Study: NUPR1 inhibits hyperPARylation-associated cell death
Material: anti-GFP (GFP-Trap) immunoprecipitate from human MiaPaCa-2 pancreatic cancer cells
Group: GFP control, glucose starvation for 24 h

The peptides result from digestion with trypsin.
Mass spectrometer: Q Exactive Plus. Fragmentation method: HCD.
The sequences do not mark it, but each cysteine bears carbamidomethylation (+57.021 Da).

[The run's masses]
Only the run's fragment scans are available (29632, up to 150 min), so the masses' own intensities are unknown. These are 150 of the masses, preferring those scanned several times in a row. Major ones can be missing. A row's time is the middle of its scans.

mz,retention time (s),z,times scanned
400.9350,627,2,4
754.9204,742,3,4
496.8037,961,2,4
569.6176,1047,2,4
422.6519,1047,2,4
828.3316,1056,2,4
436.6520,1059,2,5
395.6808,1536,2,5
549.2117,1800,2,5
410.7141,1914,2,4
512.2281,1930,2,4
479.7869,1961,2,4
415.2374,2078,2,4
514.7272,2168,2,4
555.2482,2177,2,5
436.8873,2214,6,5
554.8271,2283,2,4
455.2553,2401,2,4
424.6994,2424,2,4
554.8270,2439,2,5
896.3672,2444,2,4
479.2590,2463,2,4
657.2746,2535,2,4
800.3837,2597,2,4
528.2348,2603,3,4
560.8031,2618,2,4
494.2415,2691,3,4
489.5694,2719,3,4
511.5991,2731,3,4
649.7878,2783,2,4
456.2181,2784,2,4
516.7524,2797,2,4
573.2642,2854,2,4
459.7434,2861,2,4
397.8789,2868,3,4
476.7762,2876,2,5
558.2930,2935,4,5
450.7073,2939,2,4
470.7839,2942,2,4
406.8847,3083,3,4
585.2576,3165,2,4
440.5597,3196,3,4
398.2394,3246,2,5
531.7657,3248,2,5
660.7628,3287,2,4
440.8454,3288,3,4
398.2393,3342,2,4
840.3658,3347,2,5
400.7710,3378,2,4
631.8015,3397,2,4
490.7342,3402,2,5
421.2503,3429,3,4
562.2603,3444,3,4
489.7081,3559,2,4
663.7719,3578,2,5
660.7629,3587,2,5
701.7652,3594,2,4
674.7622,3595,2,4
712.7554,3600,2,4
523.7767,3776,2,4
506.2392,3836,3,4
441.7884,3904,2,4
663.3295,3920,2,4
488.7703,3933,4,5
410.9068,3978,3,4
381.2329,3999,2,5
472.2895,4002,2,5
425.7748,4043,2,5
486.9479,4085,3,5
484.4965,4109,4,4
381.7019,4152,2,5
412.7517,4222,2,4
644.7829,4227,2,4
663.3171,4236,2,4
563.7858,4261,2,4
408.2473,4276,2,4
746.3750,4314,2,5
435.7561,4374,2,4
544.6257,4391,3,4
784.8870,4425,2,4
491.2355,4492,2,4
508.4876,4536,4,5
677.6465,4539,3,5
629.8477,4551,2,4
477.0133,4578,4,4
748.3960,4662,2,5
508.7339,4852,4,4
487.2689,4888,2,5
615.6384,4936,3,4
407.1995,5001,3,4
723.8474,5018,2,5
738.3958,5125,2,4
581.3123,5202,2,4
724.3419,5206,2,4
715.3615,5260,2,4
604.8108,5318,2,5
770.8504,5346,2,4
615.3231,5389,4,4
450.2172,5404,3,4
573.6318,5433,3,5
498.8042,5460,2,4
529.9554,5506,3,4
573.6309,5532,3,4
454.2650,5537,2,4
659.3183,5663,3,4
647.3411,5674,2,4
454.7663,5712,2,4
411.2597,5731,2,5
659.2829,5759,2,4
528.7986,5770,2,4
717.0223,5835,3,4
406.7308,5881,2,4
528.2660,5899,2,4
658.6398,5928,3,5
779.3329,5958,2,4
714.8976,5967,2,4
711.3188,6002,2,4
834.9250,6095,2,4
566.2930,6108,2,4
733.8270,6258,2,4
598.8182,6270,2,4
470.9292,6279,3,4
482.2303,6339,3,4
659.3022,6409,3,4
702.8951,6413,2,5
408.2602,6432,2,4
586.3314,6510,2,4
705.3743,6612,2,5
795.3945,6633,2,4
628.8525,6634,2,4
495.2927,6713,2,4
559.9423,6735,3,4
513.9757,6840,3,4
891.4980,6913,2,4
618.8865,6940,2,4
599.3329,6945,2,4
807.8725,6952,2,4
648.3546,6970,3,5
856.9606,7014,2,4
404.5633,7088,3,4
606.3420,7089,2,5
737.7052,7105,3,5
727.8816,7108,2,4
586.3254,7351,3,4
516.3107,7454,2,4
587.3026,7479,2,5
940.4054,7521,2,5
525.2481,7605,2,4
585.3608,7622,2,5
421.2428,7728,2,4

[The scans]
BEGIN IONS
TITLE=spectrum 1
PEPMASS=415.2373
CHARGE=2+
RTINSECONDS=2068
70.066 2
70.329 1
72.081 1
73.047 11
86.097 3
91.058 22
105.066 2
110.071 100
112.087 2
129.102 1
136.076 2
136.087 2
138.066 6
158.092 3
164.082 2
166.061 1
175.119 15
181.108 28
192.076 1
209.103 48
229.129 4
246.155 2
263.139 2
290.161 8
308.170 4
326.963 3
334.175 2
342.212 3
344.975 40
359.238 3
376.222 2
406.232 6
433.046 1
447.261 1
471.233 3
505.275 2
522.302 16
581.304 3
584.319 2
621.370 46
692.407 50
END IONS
Fragment ions: 175.119 [y1+ +R] | 246.155 [y2+ +A] | 359.238 [y3+ +L] | 522.302 [y4+ +Y] | 621.370 [y5+ +V] | 692.407 [y6+ +A] | 209.103 [b2+ +HA] | 308.170 [b3+ +V] | 471.233 [b4+ +Y] | 584.319 [b5+ +L] | 158.092 [y1-NH3+] | 229.129 [y2-NH3+] | 342.212 [y3-NH3+] | 505.275 [y4-NH3+] | 290.161 [b3-H2O+] | 181.108 [a2+] | 406.232 [prec-H2O++] | 263.139 [int VY] | 334.175 [int AVY] | 376.222 [int VYL] | 447.261 [int AVYL] | 72.081 [immonium V] | 86.097 [immonium L/I] | 110.071 [immonium H] | 112.087 [immonium R-NH3] | 136.076 [immonium Y]
Rank 1: HAVYLAR [very strong, 99%]
From: Amyloid protein-binding protein 2 (APPBP2, Q92624)

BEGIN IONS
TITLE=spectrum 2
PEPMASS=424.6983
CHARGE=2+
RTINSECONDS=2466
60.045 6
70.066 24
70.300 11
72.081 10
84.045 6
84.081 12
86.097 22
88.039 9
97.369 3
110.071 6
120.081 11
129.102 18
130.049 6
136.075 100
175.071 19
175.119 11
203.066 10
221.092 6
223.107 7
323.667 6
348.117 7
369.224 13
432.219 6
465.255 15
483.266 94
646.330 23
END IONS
Fragment ions: 175.119 [y1+ +R] | 369.224 [y3+ +PP] | 483.266 [y5+ +GG] | 646.330 [y6+ +Y] | 323.667 [y6++] | 203.066 [b2+ +DS] | 348.117 [b3-H2O+] | 88.039 [a1+] | 175.071 [a2+] | 221.092 [int YG] | 60.045 [immonium S] | 70.066 [immonium P] | 136.075 [immonium Y]
Rank 1: DSYGGPPR [strong, 95%]
From: RNA-binding motif protein, X chromosome (RBMX, P38159) (or a close relative)

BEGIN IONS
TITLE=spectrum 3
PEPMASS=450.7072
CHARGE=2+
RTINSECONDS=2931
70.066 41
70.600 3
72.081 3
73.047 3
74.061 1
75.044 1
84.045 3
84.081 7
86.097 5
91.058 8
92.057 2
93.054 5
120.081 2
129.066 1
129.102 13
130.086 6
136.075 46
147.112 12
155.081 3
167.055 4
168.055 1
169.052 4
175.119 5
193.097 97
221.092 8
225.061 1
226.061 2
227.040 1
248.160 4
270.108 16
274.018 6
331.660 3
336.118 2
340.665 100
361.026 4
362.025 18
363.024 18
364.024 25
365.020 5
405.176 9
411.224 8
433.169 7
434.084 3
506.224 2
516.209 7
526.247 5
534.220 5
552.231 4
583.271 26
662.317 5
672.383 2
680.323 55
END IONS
Fragment ions: 147.112 [y1+ +K] | 248.160 [y2+ +T] | 411.224 [y3+ +Y] | 526.247 [y4+ +D] | 583.271 [y5+ +G] | 680.323 [y6+ +P] | 340.665 [y6++] | 221.092 [b2+ +GY] | 129.102 [y1-H2O+] | 130.086 [y1-NH3+] | 662.317 [y6-H2O+] | 331.660 [y6-H2O++] | 193.097 [a2+] | 155.081 [int PG] | 270.108 [int PGD] | 336.118 [int GDY] | 433.169 [int YPGD] | 534.220 [int PGDYT] | 70.066 [immonium P] | 74.061 [immonium T] | 84.081 [immonium K-NH3] | 136.075 [immonium Y]
Rank 1: GYPGDYTK [very strong, 99%]
From: Trifunctional purine biosynthetic protein adenosine-3 (GART, P22102)

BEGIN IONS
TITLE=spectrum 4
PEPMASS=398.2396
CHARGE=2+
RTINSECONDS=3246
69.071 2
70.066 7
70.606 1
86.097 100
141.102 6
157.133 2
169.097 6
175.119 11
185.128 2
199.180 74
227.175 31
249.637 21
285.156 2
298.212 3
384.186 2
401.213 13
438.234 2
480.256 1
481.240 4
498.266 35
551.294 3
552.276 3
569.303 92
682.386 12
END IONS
Fragment ions: 175.119 [y1+ +R] | 401.213 [y3+ +PE] | 498.266 [y4+ +P] | 249.637 [y4++] | 569.303 [y5+ +A] | 285.156 [y5++] | 682.386 [y6+ +I] | 227.175 [b2+ +II] | 298.212 [b3+ +A] | 384.186 [y3-NH3+] | 480.256 [y4-H2O+] | 481.240 [y4-NH3+] | 551.294 [y5-H2O+] | 552.276 [y5-NH3+] | 199.180 [a2+] | 141.102 [int AP-CO] | 157.133 [int IA-CO] | 169.097 [int AP] | 185.128 [int IA] | 70.066 [immonium P] | 86.097 [immonium L/I]
Rank 1: IIAPPER [very strong, 99%]
From: Actin, cytoplasmic 1 (ACTB, P60709) (or a close relative)

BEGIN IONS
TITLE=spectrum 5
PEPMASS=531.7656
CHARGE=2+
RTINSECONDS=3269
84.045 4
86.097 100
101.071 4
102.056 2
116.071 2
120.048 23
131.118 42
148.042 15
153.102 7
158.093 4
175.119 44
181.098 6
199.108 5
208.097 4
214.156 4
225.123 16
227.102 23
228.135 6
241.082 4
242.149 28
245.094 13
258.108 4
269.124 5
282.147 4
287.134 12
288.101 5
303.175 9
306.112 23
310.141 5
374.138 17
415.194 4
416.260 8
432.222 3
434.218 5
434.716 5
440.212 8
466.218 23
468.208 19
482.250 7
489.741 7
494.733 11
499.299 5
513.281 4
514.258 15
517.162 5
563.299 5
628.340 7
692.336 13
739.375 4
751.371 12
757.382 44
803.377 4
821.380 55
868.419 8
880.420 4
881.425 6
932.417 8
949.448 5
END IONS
Fragment ions: 175.119 [y1+ +R] | 303.175 [y2+ +Q] | 416.260 [y3+ +L] | 563.299 [y4+ +M(ox)] | 282.147 [y4++] | 692.336 [y5+ +E] | 821.380 [y6+ +E] | 949.448 [y7+ +Q] | 242.149 [b2+ +LQ] | 158.093 [y1-NH3+] | 499.299 [y4-CH4SO+] | 628.340 [y5-CH4SO+] | 757.382 [y6-CH4SO+] | 803.377 [y6-H2O+] | 932.417 [y7-NH3+] | 466.218 [y7-H2O++] | 225.123 [b2-NH3+] | 214.156 [a2+] | 258.108 [int QE] | 84.045 [immonium E-H2O] | 86.097 [immonium L/I] | 101.071 [immonium Q] | 102.056 [immonium E]
Rank 1: LQEEM(ox)LQR [very strong, 99%]
From: Vimentin (VIM, P08670)

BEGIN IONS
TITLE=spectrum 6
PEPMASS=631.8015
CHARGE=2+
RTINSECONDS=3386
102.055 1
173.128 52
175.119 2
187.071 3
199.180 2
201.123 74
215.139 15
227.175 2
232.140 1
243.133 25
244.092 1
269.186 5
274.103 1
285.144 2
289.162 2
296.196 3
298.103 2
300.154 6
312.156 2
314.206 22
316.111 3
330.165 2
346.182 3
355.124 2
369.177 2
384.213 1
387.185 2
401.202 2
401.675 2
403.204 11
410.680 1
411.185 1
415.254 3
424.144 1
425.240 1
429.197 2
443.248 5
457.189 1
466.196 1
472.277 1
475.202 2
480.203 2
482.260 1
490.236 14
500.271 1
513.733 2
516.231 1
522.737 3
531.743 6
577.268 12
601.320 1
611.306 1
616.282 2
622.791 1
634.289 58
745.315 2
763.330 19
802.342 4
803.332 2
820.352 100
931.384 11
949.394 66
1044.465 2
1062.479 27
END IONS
Fragment ions: 175.119 [y1+ +R] | 232.140 [y2+ +G] | 289.162 [y3+ +G] | 346.182 [y4+ +G] | 403.204 [y5+ +G] | 490.236 [y6+ +S] | 577.268 [y7+ +S] | 634.289 [y8+ +G] | 763.330 [y9+ +E] | 820.352 [y10+ +G] | 410.680 [y10++] | 949.394 [y11+ +E] | 475.202 [y11++] | 1062.479 [y12+ +L] | 531.743 [y12++] | 201.123 [b2+ +SL] | 314.206 [b3+ +L] | 443.248 [b4+ +E] | 500.271 [b5+ +G] | 616.282 [y8-H2O+] | 745.315 [y9-H2O+] | 802.342 [y10-H2O+] | 803.332 [y10-NH3+] | 401.675 [y10-H2O++] | 931.384 [y11-H2O+] | 466.196 [y11-H2O++] | 1044.465 [y12-H2O+] | 522.737 [y12-H2O++] | 296.196 [b3-H2O+] | 425.240 [b4-H2O+] | 482.260 [b5-H2O+] | 611.306 [b6-H2O+] | 173.128 [a2+] | 415.254 [a4+] | 472.277 [a5+] | 622.791 [prec-H2O++] | 187.071 [int EG] | 199.180 [int LL-CO] | 215.139 [int LE-CO] | 227.175 [int LL] | 243.133 [int LE] | 244.092 [int GEG] | 274.103 [int EGS] | 298.103 [int EGE-H2O] | 300.154 [int LEG] | 316.111 [int EGE] | 429.197 [int LEGE] | 102.055 [immonium E] | 411.185 [y10++ iso1]
Rank 1: SLLEGEGSSGGGGR [very strong, 99%]
From: Keratin, type I cytoskeletal 10 (KRT10, P13645) (or a close relative), a common contaminant

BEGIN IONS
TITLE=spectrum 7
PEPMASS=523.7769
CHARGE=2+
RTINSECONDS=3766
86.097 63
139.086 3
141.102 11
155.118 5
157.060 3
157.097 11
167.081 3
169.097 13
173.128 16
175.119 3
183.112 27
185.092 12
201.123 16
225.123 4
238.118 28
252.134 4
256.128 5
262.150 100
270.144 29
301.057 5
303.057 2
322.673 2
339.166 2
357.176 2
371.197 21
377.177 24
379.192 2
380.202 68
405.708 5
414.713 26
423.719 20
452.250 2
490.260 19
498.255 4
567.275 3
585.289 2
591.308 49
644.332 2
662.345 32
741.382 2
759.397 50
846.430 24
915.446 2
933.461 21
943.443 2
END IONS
Fragment ions: 175.119 [y1+ +R] | 262.150 [y2+ +S] | 377.177 [y3+ +N(deam)] | 490.260 [y4+ +L] | 591.308 [y5+ +T] | 662.345 [y6+ +A] | 759.397 [y7+ +P] | 380.202 [y7++] | 846.430 [y8+ +S] | 423.719 [y8++] | 933.461 [y9+ +S] | 201.123 [b2+ +LS] | 644.332 [y6-H2O+] | 322.673 [y6-H2O++] | 741.382 [y7-H2O+] | 371.197 [y7-H2O++] | 414.713 [y8-H2O++] | 915.446 [y9-H2O+] | 183.112 [b2-H2O+] | 270.144 [b3-H2O+] | 173.128 [a2+] | 141.102 [int PA-CO] | 157.097 [int SP-CO] | 167.081 [int SP-H2O] | 169.097 [int PA] | 185.092 [int SP] | 238.118 [int SPA-H2O] | 256.128 [int SPA] | 357.176 [int SPAT] | 498.255 [int PATLN(deam)] | 585.289 [int PATLN(deam)S] | 86.097 [immonium L/I]
Rank 1: LSSPATLN(deam)SR [very strong, 99%]
From: Trypsin (P00761, Sus scrofa), a common contaminant

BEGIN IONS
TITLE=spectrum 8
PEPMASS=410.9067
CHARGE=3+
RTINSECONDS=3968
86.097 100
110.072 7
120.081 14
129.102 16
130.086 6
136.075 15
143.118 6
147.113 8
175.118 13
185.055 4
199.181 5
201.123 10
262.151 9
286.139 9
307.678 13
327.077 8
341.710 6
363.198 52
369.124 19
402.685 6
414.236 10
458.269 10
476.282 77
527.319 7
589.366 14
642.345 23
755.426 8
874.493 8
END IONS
Fragment ions: 175.118 [y1+ +R] | 262.151 [y2+ +S] | 363.198 [y3+ +T] | 476.282 [y4+ +L] | 589.366 [y5+ +I] | 874.493 [y8+ +DGL] | 642.345 [b6+] | 755.426 [b7+ +I] | 458.269 [y4-H2O+] | 201.123 [a2+] | 286.139 [int DGL] | 414.236 [int KDGL] | 86.097 [immonium L/I]
Rank 1: VEKDGLILTSR [very strong, 99%]
From: Parkinson disease protein 7 (PARK7, Q99497)

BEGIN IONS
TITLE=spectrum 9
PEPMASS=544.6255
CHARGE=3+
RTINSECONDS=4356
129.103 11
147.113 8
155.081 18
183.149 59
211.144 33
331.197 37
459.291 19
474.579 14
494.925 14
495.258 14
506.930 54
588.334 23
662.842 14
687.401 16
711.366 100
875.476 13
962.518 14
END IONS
Fragment ions: 147.113 [y1+ +K] | 331.197 [y3+ +PS] | 459.291 [y4+ +K] | 588.334 [y5+ +E] | 687.401 [y6+ +V] | 875.476 [y8+ +ST] | 962.518 [y9+ +S] | 662.842 [y13++] | 711.366 [y14++ +P] | 474.579 [y14+++] | 506.930 [y15+++ +P] | 211.144 [b2+ +LP] | 129.103 [y1-H2O+] | 183.149 [a2+] | 155.081 [int PG]
Rank 1: LPPGFSASSTVEKPSK [very strong, 99%]
From: Nuclear pore complex protein Nup155 (NUP155, O75694)

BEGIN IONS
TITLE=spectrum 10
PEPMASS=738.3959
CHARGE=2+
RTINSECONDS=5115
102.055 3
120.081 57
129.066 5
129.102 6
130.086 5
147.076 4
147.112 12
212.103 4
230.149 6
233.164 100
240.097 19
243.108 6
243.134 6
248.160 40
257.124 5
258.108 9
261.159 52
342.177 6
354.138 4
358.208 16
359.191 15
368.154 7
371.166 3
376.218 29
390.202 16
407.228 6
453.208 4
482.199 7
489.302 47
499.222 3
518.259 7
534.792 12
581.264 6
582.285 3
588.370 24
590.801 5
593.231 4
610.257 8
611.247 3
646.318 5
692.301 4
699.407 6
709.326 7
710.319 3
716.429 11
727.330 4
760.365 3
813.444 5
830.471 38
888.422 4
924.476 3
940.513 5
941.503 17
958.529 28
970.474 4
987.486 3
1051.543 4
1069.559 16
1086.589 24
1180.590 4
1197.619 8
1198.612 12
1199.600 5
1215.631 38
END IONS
Fragment ions: 147.112 [y1+ +K] | 248.160 [y2+ +T] | 376.218 [y3+ +Q] | 489.302 [y4+ +L] | 588.370 [y5+ +V] | 716.429 [y6+ +Q] | 830.471 [y7+ +N] | 958.529 [y8+ +Q] | 1086.589 [y9+ +Q] | 1215.631 [y10+ +E] | 261.159 [b2+ +FL] | 390.202 [b3+ +E] | 518.259 [b4+ +Q] | 646.318 [b5+ +Q] | 760.365 [b6+ +N] | 888.422 [b7+ +Q] | 987.486 [b8+ +V] | 129.102 [y1-H2O+] | 130.086 [y1-NH3+] | 230.149 [y2-H2O+] | 358.208 [y3-H2O+] | 359.191 [y3-NH3+] | 699.407 [y6-NH3+] | 813.444 [y7-NH3+] | 407.228 [y7-NH3++] | 940.513 [y8-H2O+] | 941.503 [y8-NH3+] | 1069.559 [y9-NH3+] | 534.792 [y9-H2O++] | 1197.619 [y10-H2O+] | 1198.612 [y10-NH3+] | 233.164 [a2+] | 240.097 [int EQ-H2O] | 243.108 [int QN] | 243.134 [int LE] | 257.124 [int QQ] | 258.108 [int EQ] | 342.177 [int NQV] | 371.166 [int QQN] | 499.222 [int QQNQ] | 102.055 [immonium E] | 120.081 [immonium F]
Rank 1: FLEQQNQVLQTK [very strong, 99%]
From: Keratin, type II cytoskeletal 1 (KRT1, P04264) (or a close relative), a common contaminant

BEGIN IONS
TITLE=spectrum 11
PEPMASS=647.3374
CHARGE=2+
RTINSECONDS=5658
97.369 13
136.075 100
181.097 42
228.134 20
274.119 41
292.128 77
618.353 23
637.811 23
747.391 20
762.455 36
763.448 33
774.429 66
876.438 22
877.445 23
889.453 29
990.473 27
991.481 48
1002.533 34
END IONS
Fragment ions: 774.429 [y8+] | 889.453 [y9+ +D] | 1002.533 [y10+ +L] | 292.128 [b2+ +YQ] | 274.119 [b2-H2O+] | 136.075 [immonium Y]
Rank 1: YQLDPTASISAK [strong, 90%]
From: Non-selective voltage-gated ion channel VDAC2 (VDAC2, P45880)

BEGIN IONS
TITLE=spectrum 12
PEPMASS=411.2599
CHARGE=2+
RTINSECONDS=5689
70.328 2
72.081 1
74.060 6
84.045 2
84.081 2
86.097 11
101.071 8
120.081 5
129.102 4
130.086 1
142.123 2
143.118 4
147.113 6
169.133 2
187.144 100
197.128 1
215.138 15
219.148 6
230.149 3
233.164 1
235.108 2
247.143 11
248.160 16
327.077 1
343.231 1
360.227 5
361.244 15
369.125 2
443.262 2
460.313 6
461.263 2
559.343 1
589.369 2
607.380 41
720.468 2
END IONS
Fragment ions: 147.113 [y1+ +K] | 248.160 [y2+ +T] | 361.244 [y3+ +L] | 460.313 [y4+ +V] | 607.380 [y5+ +F] | 720.468 [y6+ +I] | 215.138 [b2+ +TI] | 129.102 [y1-H2O+] | 130.086 [y1-NH3+] | 230.149 [y2-H2O+] | 343.231 [y3-H2O+] | 589.369 [y5-H2O+] | 197.128 [b2-H2O+] | 443.262 [b4-H2O+] | 74.060 [a1+] | 187.144 [a2+] | 219.148 [int FV-CO] | 247.143 [int FV] | 360.227 [int IFV] | 72.081 [immonium V] | 84.081 [immonium K-NH3] | 86.097 [immonium L/I] | 120.081 [immonium F]
Rank 1: TIFVLTK [very strong, 99%]
From: Dynamin-like GTPase OPA1, mitochondrial (OPA1, O60313)

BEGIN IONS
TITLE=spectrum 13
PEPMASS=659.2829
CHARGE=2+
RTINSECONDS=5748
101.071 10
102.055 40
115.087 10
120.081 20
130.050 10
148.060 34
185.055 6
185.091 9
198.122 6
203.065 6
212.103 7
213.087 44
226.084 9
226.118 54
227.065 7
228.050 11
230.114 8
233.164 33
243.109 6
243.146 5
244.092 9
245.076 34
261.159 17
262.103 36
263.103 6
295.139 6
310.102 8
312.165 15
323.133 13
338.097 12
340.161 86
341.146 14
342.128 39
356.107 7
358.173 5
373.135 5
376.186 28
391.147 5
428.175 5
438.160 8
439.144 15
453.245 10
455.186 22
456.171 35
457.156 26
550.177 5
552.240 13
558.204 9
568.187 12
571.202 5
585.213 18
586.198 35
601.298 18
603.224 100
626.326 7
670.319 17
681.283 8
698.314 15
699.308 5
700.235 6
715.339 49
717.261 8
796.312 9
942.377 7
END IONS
Fragment ions: 148.060 [y1+ +E] | 262.103 [y2+ +N] | 391.147 [y3+ +E] | 603.224 [y5+ +PD] | 717.261 [y6+ +N] | 942.377 [y8+ +PQ] | 261.159 [b2+ +IF] | 376.186 [b3+ +D] | 601.298 [b5+ +PQ] | 715.339 [b6+ +N] | 130.050 [y1-H2O+] | 244.092 [y2-H2O+] | 245.076 [y2-NH3+] | 373.135 [y3-H2O+] | 585.213 [y5-H2O+] | 586.198 [y5-NH3+] | 700.235 [y6-NH3+] | 243.146 [b2-H2O+] | 358.173 [b3-H2O+] | 698.314 [b6-NH3+] | 233.164 [a2+] | 185.091 [int DP-CO] | 198.122 [int PQ-CO] | 212.103 [int NP] | 213.087 [int DP] | 226.118 [int PQ] | 243.109 [int QN] | 263.103 [int FD] | 340.161 [int PQN] | 341.146 [int DPQ] | 342.128 [int PDE] | 455.186 [int DPQN] | 456.171 [int NPDE] | 552.240 [int PQNPD] | 681.283 [int PQNPDE] | 101.071 [immonium Q] | 102.055 [immonium E] | 120.081 [immonium F]
Rank 1: IFDPQNPDENE [very strong, 99%]
From: Crk-like protein (CRKL, P46109)

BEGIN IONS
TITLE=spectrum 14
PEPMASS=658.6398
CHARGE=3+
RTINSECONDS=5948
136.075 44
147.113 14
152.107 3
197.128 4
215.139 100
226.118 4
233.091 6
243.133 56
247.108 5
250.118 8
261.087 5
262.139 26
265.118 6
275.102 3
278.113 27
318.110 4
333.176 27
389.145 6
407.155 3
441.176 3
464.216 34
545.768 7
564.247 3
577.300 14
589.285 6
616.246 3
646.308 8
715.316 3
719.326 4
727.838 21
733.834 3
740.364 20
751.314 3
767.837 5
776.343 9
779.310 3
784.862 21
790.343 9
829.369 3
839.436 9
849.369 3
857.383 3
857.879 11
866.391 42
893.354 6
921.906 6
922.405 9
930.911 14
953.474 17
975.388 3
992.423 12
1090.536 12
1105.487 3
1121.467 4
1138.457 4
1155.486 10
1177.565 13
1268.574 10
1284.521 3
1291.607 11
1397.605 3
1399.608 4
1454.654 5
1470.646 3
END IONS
Fragment ions: 147.113 [y1+ +K] | 262.139 [y2+ +D] | 333.176 [y3+ +A] | 464.216 [y4+ +M] | 577.300 [y5+ +I] | 740.364 [y6+ +Y] | 839.436 [y7+ +V] | 953.474 [y8+ +N] | 1090.536 [y9+ +H] | 545.768 [y9++] | 1177.565 [y10+ +S] | 589.285 [y10++] | 1291.607 [y11+ +N] | 646.308 [y11++] | 727.838 [y12++ +Y] | 784.862 [y13++ +N] | 866.391 [y14++ +Y] | 930.911 [y15++ +E] | 243.133 [b2+ +LE] | 1397.605 [b11+] | 719.326 [y12-NH3++] | 776.343 [y13-NH3++] | 857.383 [y14-H2O++] | 857.879 [y14-NH3++] | 921.906 [y15-H2O++] | 922.405 [y15-NH3++] | 215.139 [a2+] | 250.118 [int YN-CO] | 278.113 [int YN] | 318.110 [int MAD] | 389.145 [int EYN-H2O] | 407.155 [int EYN] | 441.176 [int YNY] | 136.075 [immonium Y]
Rank 1: LEYNYNSHNVYIMADK [very strong, 99%]
From: Green fluorescent protein (GFP, P42212, Aequorea victoria)

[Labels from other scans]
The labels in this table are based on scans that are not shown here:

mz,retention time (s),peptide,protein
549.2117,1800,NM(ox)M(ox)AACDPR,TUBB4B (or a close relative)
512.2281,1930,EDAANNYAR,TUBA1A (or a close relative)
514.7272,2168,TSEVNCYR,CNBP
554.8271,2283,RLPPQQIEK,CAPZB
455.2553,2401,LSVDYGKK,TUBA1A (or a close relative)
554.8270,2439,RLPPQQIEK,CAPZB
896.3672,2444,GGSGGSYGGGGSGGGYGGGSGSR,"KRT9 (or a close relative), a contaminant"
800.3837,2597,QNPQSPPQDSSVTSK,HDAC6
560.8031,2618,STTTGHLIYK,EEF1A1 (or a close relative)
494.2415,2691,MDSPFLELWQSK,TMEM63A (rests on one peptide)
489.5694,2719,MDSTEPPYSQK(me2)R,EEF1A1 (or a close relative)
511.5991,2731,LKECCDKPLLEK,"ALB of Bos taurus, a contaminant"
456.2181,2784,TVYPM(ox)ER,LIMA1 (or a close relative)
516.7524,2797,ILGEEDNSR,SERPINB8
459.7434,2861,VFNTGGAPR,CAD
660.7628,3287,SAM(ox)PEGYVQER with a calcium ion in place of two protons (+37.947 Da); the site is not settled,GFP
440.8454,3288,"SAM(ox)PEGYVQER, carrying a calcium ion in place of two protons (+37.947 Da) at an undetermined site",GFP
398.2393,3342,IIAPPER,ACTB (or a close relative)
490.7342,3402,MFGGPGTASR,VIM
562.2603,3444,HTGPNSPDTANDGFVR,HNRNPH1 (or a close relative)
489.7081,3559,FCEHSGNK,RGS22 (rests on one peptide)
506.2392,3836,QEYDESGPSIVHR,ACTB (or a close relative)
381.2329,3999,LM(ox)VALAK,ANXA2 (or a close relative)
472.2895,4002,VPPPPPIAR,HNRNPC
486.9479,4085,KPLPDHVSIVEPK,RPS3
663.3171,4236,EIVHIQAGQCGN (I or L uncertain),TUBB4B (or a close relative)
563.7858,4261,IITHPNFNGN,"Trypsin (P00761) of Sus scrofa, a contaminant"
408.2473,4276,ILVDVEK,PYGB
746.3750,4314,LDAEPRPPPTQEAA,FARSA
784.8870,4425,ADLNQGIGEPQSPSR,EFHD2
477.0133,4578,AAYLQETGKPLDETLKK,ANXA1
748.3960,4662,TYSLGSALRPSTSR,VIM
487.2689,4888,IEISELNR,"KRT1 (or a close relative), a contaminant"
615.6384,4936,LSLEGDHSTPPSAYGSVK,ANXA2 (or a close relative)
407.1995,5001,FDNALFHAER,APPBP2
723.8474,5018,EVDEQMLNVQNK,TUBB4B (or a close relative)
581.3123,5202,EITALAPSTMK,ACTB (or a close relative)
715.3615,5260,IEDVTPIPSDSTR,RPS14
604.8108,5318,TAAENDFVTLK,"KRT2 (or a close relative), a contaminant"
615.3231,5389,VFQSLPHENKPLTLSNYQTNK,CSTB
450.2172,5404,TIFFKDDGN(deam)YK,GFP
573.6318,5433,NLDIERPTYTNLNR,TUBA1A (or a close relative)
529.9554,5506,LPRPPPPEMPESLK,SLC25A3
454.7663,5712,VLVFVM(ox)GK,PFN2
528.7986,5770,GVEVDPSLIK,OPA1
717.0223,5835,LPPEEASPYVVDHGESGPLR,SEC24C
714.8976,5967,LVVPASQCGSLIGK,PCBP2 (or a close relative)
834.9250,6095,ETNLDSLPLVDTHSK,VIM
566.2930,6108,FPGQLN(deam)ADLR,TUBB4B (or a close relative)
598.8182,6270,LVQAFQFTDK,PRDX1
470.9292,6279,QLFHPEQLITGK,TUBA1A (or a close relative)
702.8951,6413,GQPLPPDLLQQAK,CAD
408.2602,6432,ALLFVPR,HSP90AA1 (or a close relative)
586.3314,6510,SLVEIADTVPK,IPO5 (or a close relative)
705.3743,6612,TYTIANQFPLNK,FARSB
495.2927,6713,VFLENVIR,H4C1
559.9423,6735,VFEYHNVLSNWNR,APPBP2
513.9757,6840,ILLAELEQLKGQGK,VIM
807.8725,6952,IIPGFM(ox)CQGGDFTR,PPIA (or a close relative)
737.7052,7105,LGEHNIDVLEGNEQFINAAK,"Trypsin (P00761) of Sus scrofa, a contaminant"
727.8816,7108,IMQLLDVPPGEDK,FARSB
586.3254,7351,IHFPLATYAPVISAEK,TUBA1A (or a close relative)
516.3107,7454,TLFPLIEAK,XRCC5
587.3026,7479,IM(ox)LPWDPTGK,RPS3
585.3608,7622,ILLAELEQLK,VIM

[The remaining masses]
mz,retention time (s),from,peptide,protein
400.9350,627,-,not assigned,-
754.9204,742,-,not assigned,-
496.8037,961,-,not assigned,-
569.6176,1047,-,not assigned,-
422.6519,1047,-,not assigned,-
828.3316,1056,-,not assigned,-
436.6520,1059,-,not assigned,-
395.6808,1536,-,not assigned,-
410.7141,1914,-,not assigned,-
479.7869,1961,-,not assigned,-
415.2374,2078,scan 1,HAVYLAR,APPBP2
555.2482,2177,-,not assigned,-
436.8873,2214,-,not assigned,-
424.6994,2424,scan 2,DSYGGPPR,RBMX (or a close relative)
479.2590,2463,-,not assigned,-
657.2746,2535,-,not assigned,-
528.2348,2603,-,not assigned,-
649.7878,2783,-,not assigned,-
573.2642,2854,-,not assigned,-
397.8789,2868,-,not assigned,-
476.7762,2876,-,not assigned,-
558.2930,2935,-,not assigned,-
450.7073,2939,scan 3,GYPGDYTK,GART
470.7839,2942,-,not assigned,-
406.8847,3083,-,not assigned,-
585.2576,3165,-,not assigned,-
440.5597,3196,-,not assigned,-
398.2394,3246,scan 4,IIAPPER,ACTB (or a close relative)
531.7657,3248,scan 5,LQEEM(ox)LQR,VIM
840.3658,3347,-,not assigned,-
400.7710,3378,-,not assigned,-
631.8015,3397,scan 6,SLLEGEGSSGGGGR,"KRT10 (or a close relative), a contaminant"
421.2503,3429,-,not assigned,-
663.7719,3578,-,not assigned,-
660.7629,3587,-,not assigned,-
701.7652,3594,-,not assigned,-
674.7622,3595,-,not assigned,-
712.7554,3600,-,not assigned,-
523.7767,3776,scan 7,LSSPATLN(deam)SR,"Trypsin (P00761) of Sus scrofa, a contaminant"
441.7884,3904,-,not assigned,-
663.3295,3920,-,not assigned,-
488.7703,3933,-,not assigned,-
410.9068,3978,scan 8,VEKDGLILTSR,PARK7
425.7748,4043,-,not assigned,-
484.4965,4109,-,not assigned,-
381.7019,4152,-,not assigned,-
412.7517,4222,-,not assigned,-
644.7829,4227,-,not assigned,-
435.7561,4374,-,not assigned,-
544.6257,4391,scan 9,LPPGFSASSTVEKPSK,NUP155
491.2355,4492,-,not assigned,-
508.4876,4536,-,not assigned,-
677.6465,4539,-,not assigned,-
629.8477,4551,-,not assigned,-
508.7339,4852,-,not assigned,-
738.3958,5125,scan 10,FLEQQNQVLQTK,"KRT1 (or a close relative), a contaminant"
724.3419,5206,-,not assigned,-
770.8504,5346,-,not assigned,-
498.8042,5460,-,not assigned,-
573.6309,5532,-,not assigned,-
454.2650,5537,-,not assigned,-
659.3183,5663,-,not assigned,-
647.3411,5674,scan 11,YQLDPTASISAK,VDAC2
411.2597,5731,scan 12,TIFVLTK,OPA1
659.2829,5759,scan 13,IFDPQNPDENE,CRKL
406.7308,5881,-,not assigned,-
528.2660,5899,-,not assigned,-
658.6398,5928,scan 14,LEYNYNSHNVYIMADK,GFP
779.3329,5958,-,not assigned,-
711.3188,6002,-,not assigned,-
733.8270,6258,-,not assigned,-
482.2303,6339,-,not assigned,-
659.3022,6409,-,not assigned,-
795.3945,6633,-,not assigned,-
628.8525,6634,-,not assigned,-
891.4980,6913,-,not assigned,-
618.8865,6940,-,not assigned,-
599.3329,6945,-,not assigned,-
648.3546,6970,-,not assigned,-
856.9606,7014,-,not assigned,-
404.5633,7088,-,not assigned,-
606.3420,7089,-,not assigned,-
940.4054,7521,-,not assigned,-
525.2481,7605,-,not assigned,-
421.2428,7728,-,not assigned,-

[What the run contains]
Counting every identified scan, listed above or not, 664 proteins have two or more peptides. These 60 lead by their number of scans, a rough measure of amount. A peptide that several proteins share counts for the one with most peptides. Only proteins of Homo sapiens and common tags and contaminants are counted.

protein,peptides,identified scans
"Green fluorescent protein (GFP, P42212, Aequorea victoria)",16,266
"Actin, cytoplasmic 1 (ACTB, P60709) (or a close relative)",22,232
"Vimentin (VIM, P08670)",42,180
"Tubulin beta-4B chain (TUBB4B, P68371)",18,106
"Trypsin (P00761, Sus scrofa), a common contaminant",11,92
"Heat shock cognate 71 kDa protein (HSPA8, P11142)",30,84
"Glycogen phosphorylase, brain form (PYGB, P11216)",35,82
"Peroxiredoxin-1 (PRDX1, Q06830)",14,78
"Fatty acid synthase (FASN, P49327)",45,73
"Keratin, type II cytoskeletal 1 (KRT1, P04264), a common contaminant",27,67
"Keratin, type I cytoskeletal 10 (KRT10, P13645), a common contaminant",25,60
"Keratin, type II cytoskeletal 8 (KRT8, P05787)",21,58
"Elongation factor 2 (EEF2, P13639)",27,57
"Tubulin alpha-1A chain (TUBA1A, Q71U36) (or a close relative)",16,55
"Albumin (ALB, P02769, Bos taurus), a common contaminant",31,52
"Dynamin-like GTPase OPA1, mitochondrial (OPA1, O60313)",28,48
"Heat shock protein HSP 90-beta (HSP90AB1, P08238)",28,46
"Stress-70 protein, mitochondrial (HSPA9, P38646)",24,45
"Plectin (PLEC, Q15149)",42,44
"Annexin A2 (ANXA2, P07355)",18,42
"Trifunctional purine biosynthetic protein adenosine-3 (GART, P22102)",22,41
"Phenylalanine--tRNA ligase beta subunit (FARSB, Q9NSD9)",21,40
"Protein deacetylase HDAC6 (HDAC6, Q9UBN7)",17,39
"Multifunctional protein CAD (CAD, P27708)",27,37
"LIM domain and actin-binding protein 1 (LIMA1, Q9UHB6)",23,37
"Elongation factor 1-alpha 1 (EEF1A1, P68104) (or a close relative)",14,37
"Keratin, type I cytoskeletal 18 (KRT18, P05783)",18,35
"F-actin-capping protein subunit beta (CAPZB, P47756)",16,35
"Aspartyl aminopeptidase (DNPEP, Q9ULA0)",13,35
"Amyloid protein-binding protein 2 (APPBP2, Q92624)",17,34
"ATP-dependent RNA helicase DDX3X (DDX3X, O00571)",20,33
"Annexin A1 (ANXA1, P04083)",16,33
"Keratin, type II cytoskeletal 2 epidermal (KRT2, P35908), a common contaminant",17,31
"Endoplasmic reticulum chaperone BiP (HSPA5, P11021)",22,30
"Keratin, type I cytoskeletal 9 (KRT9, P35527), a common contaminant",16,30
"CTP synthase 1 (CTPS1, P17812)",21,29
"Nucleolin (NCL, P19338)",21,28
"Prelamin-A/C (LMNA, P02545)",21,27
"DNA-dependent protein kinase catalytic subunit (PRKDC, P78527)",25,26
"Filamin-B (FLNB, O75369)",24,26
"Small ribosomal subunit protein uS3 (RPS3, P23396)",12,25
"GMP synthase [glutamine-hydrolyzing] (GMPS, P49915)",19,24
"E3 ubiquitin-protein ligase TRIP12 (TRIP12, Q14669)",16,24
"Cofilin-1 (CFL1, P23528)",10,24
"Crk-like protein (CRKL, P46109)",8,24
"Far upstream element-binding protein 2 (KHSRP, Q92945)",15,23
"Anillin (ANLN, Q9NQW6)",18,22
"Microtubule-associated protein 4 (MAP4, P27816)",17,22
"Ubiquitin-like modifier-activating enzyme 6 (UBA6, A0AVT1)",17,22
"Elongation factor 1-gamma (EEF1G, P26641)",13,22
"Parkinson disease protein 7 (PARK7, Q99497)",11,22
"Cullin-2 (CUL2, Q13617)",17,21
"Serpin B9 (SERPINB9, P50453)",12,21
"Protein RCC2 (RCC2, Q9P258)",12,21
"Phenylalanine--tRNA ligase alpha subunit (FARSA, Q9Y285)",11,21
"Heterogeneous nuclear ribonucleoprotein K (HNRNPK, P61978)",11,20
"Filamin-A (FLNA, P21333)",18,19
"Drebrin (DBN1, Q16643)",14,19
"60 kDa heat shock protein, mitochondrial (HSPD1, P10809)",13,19
"Nuclear pore complex protein Nup155 (NUP155, O75694)",13,19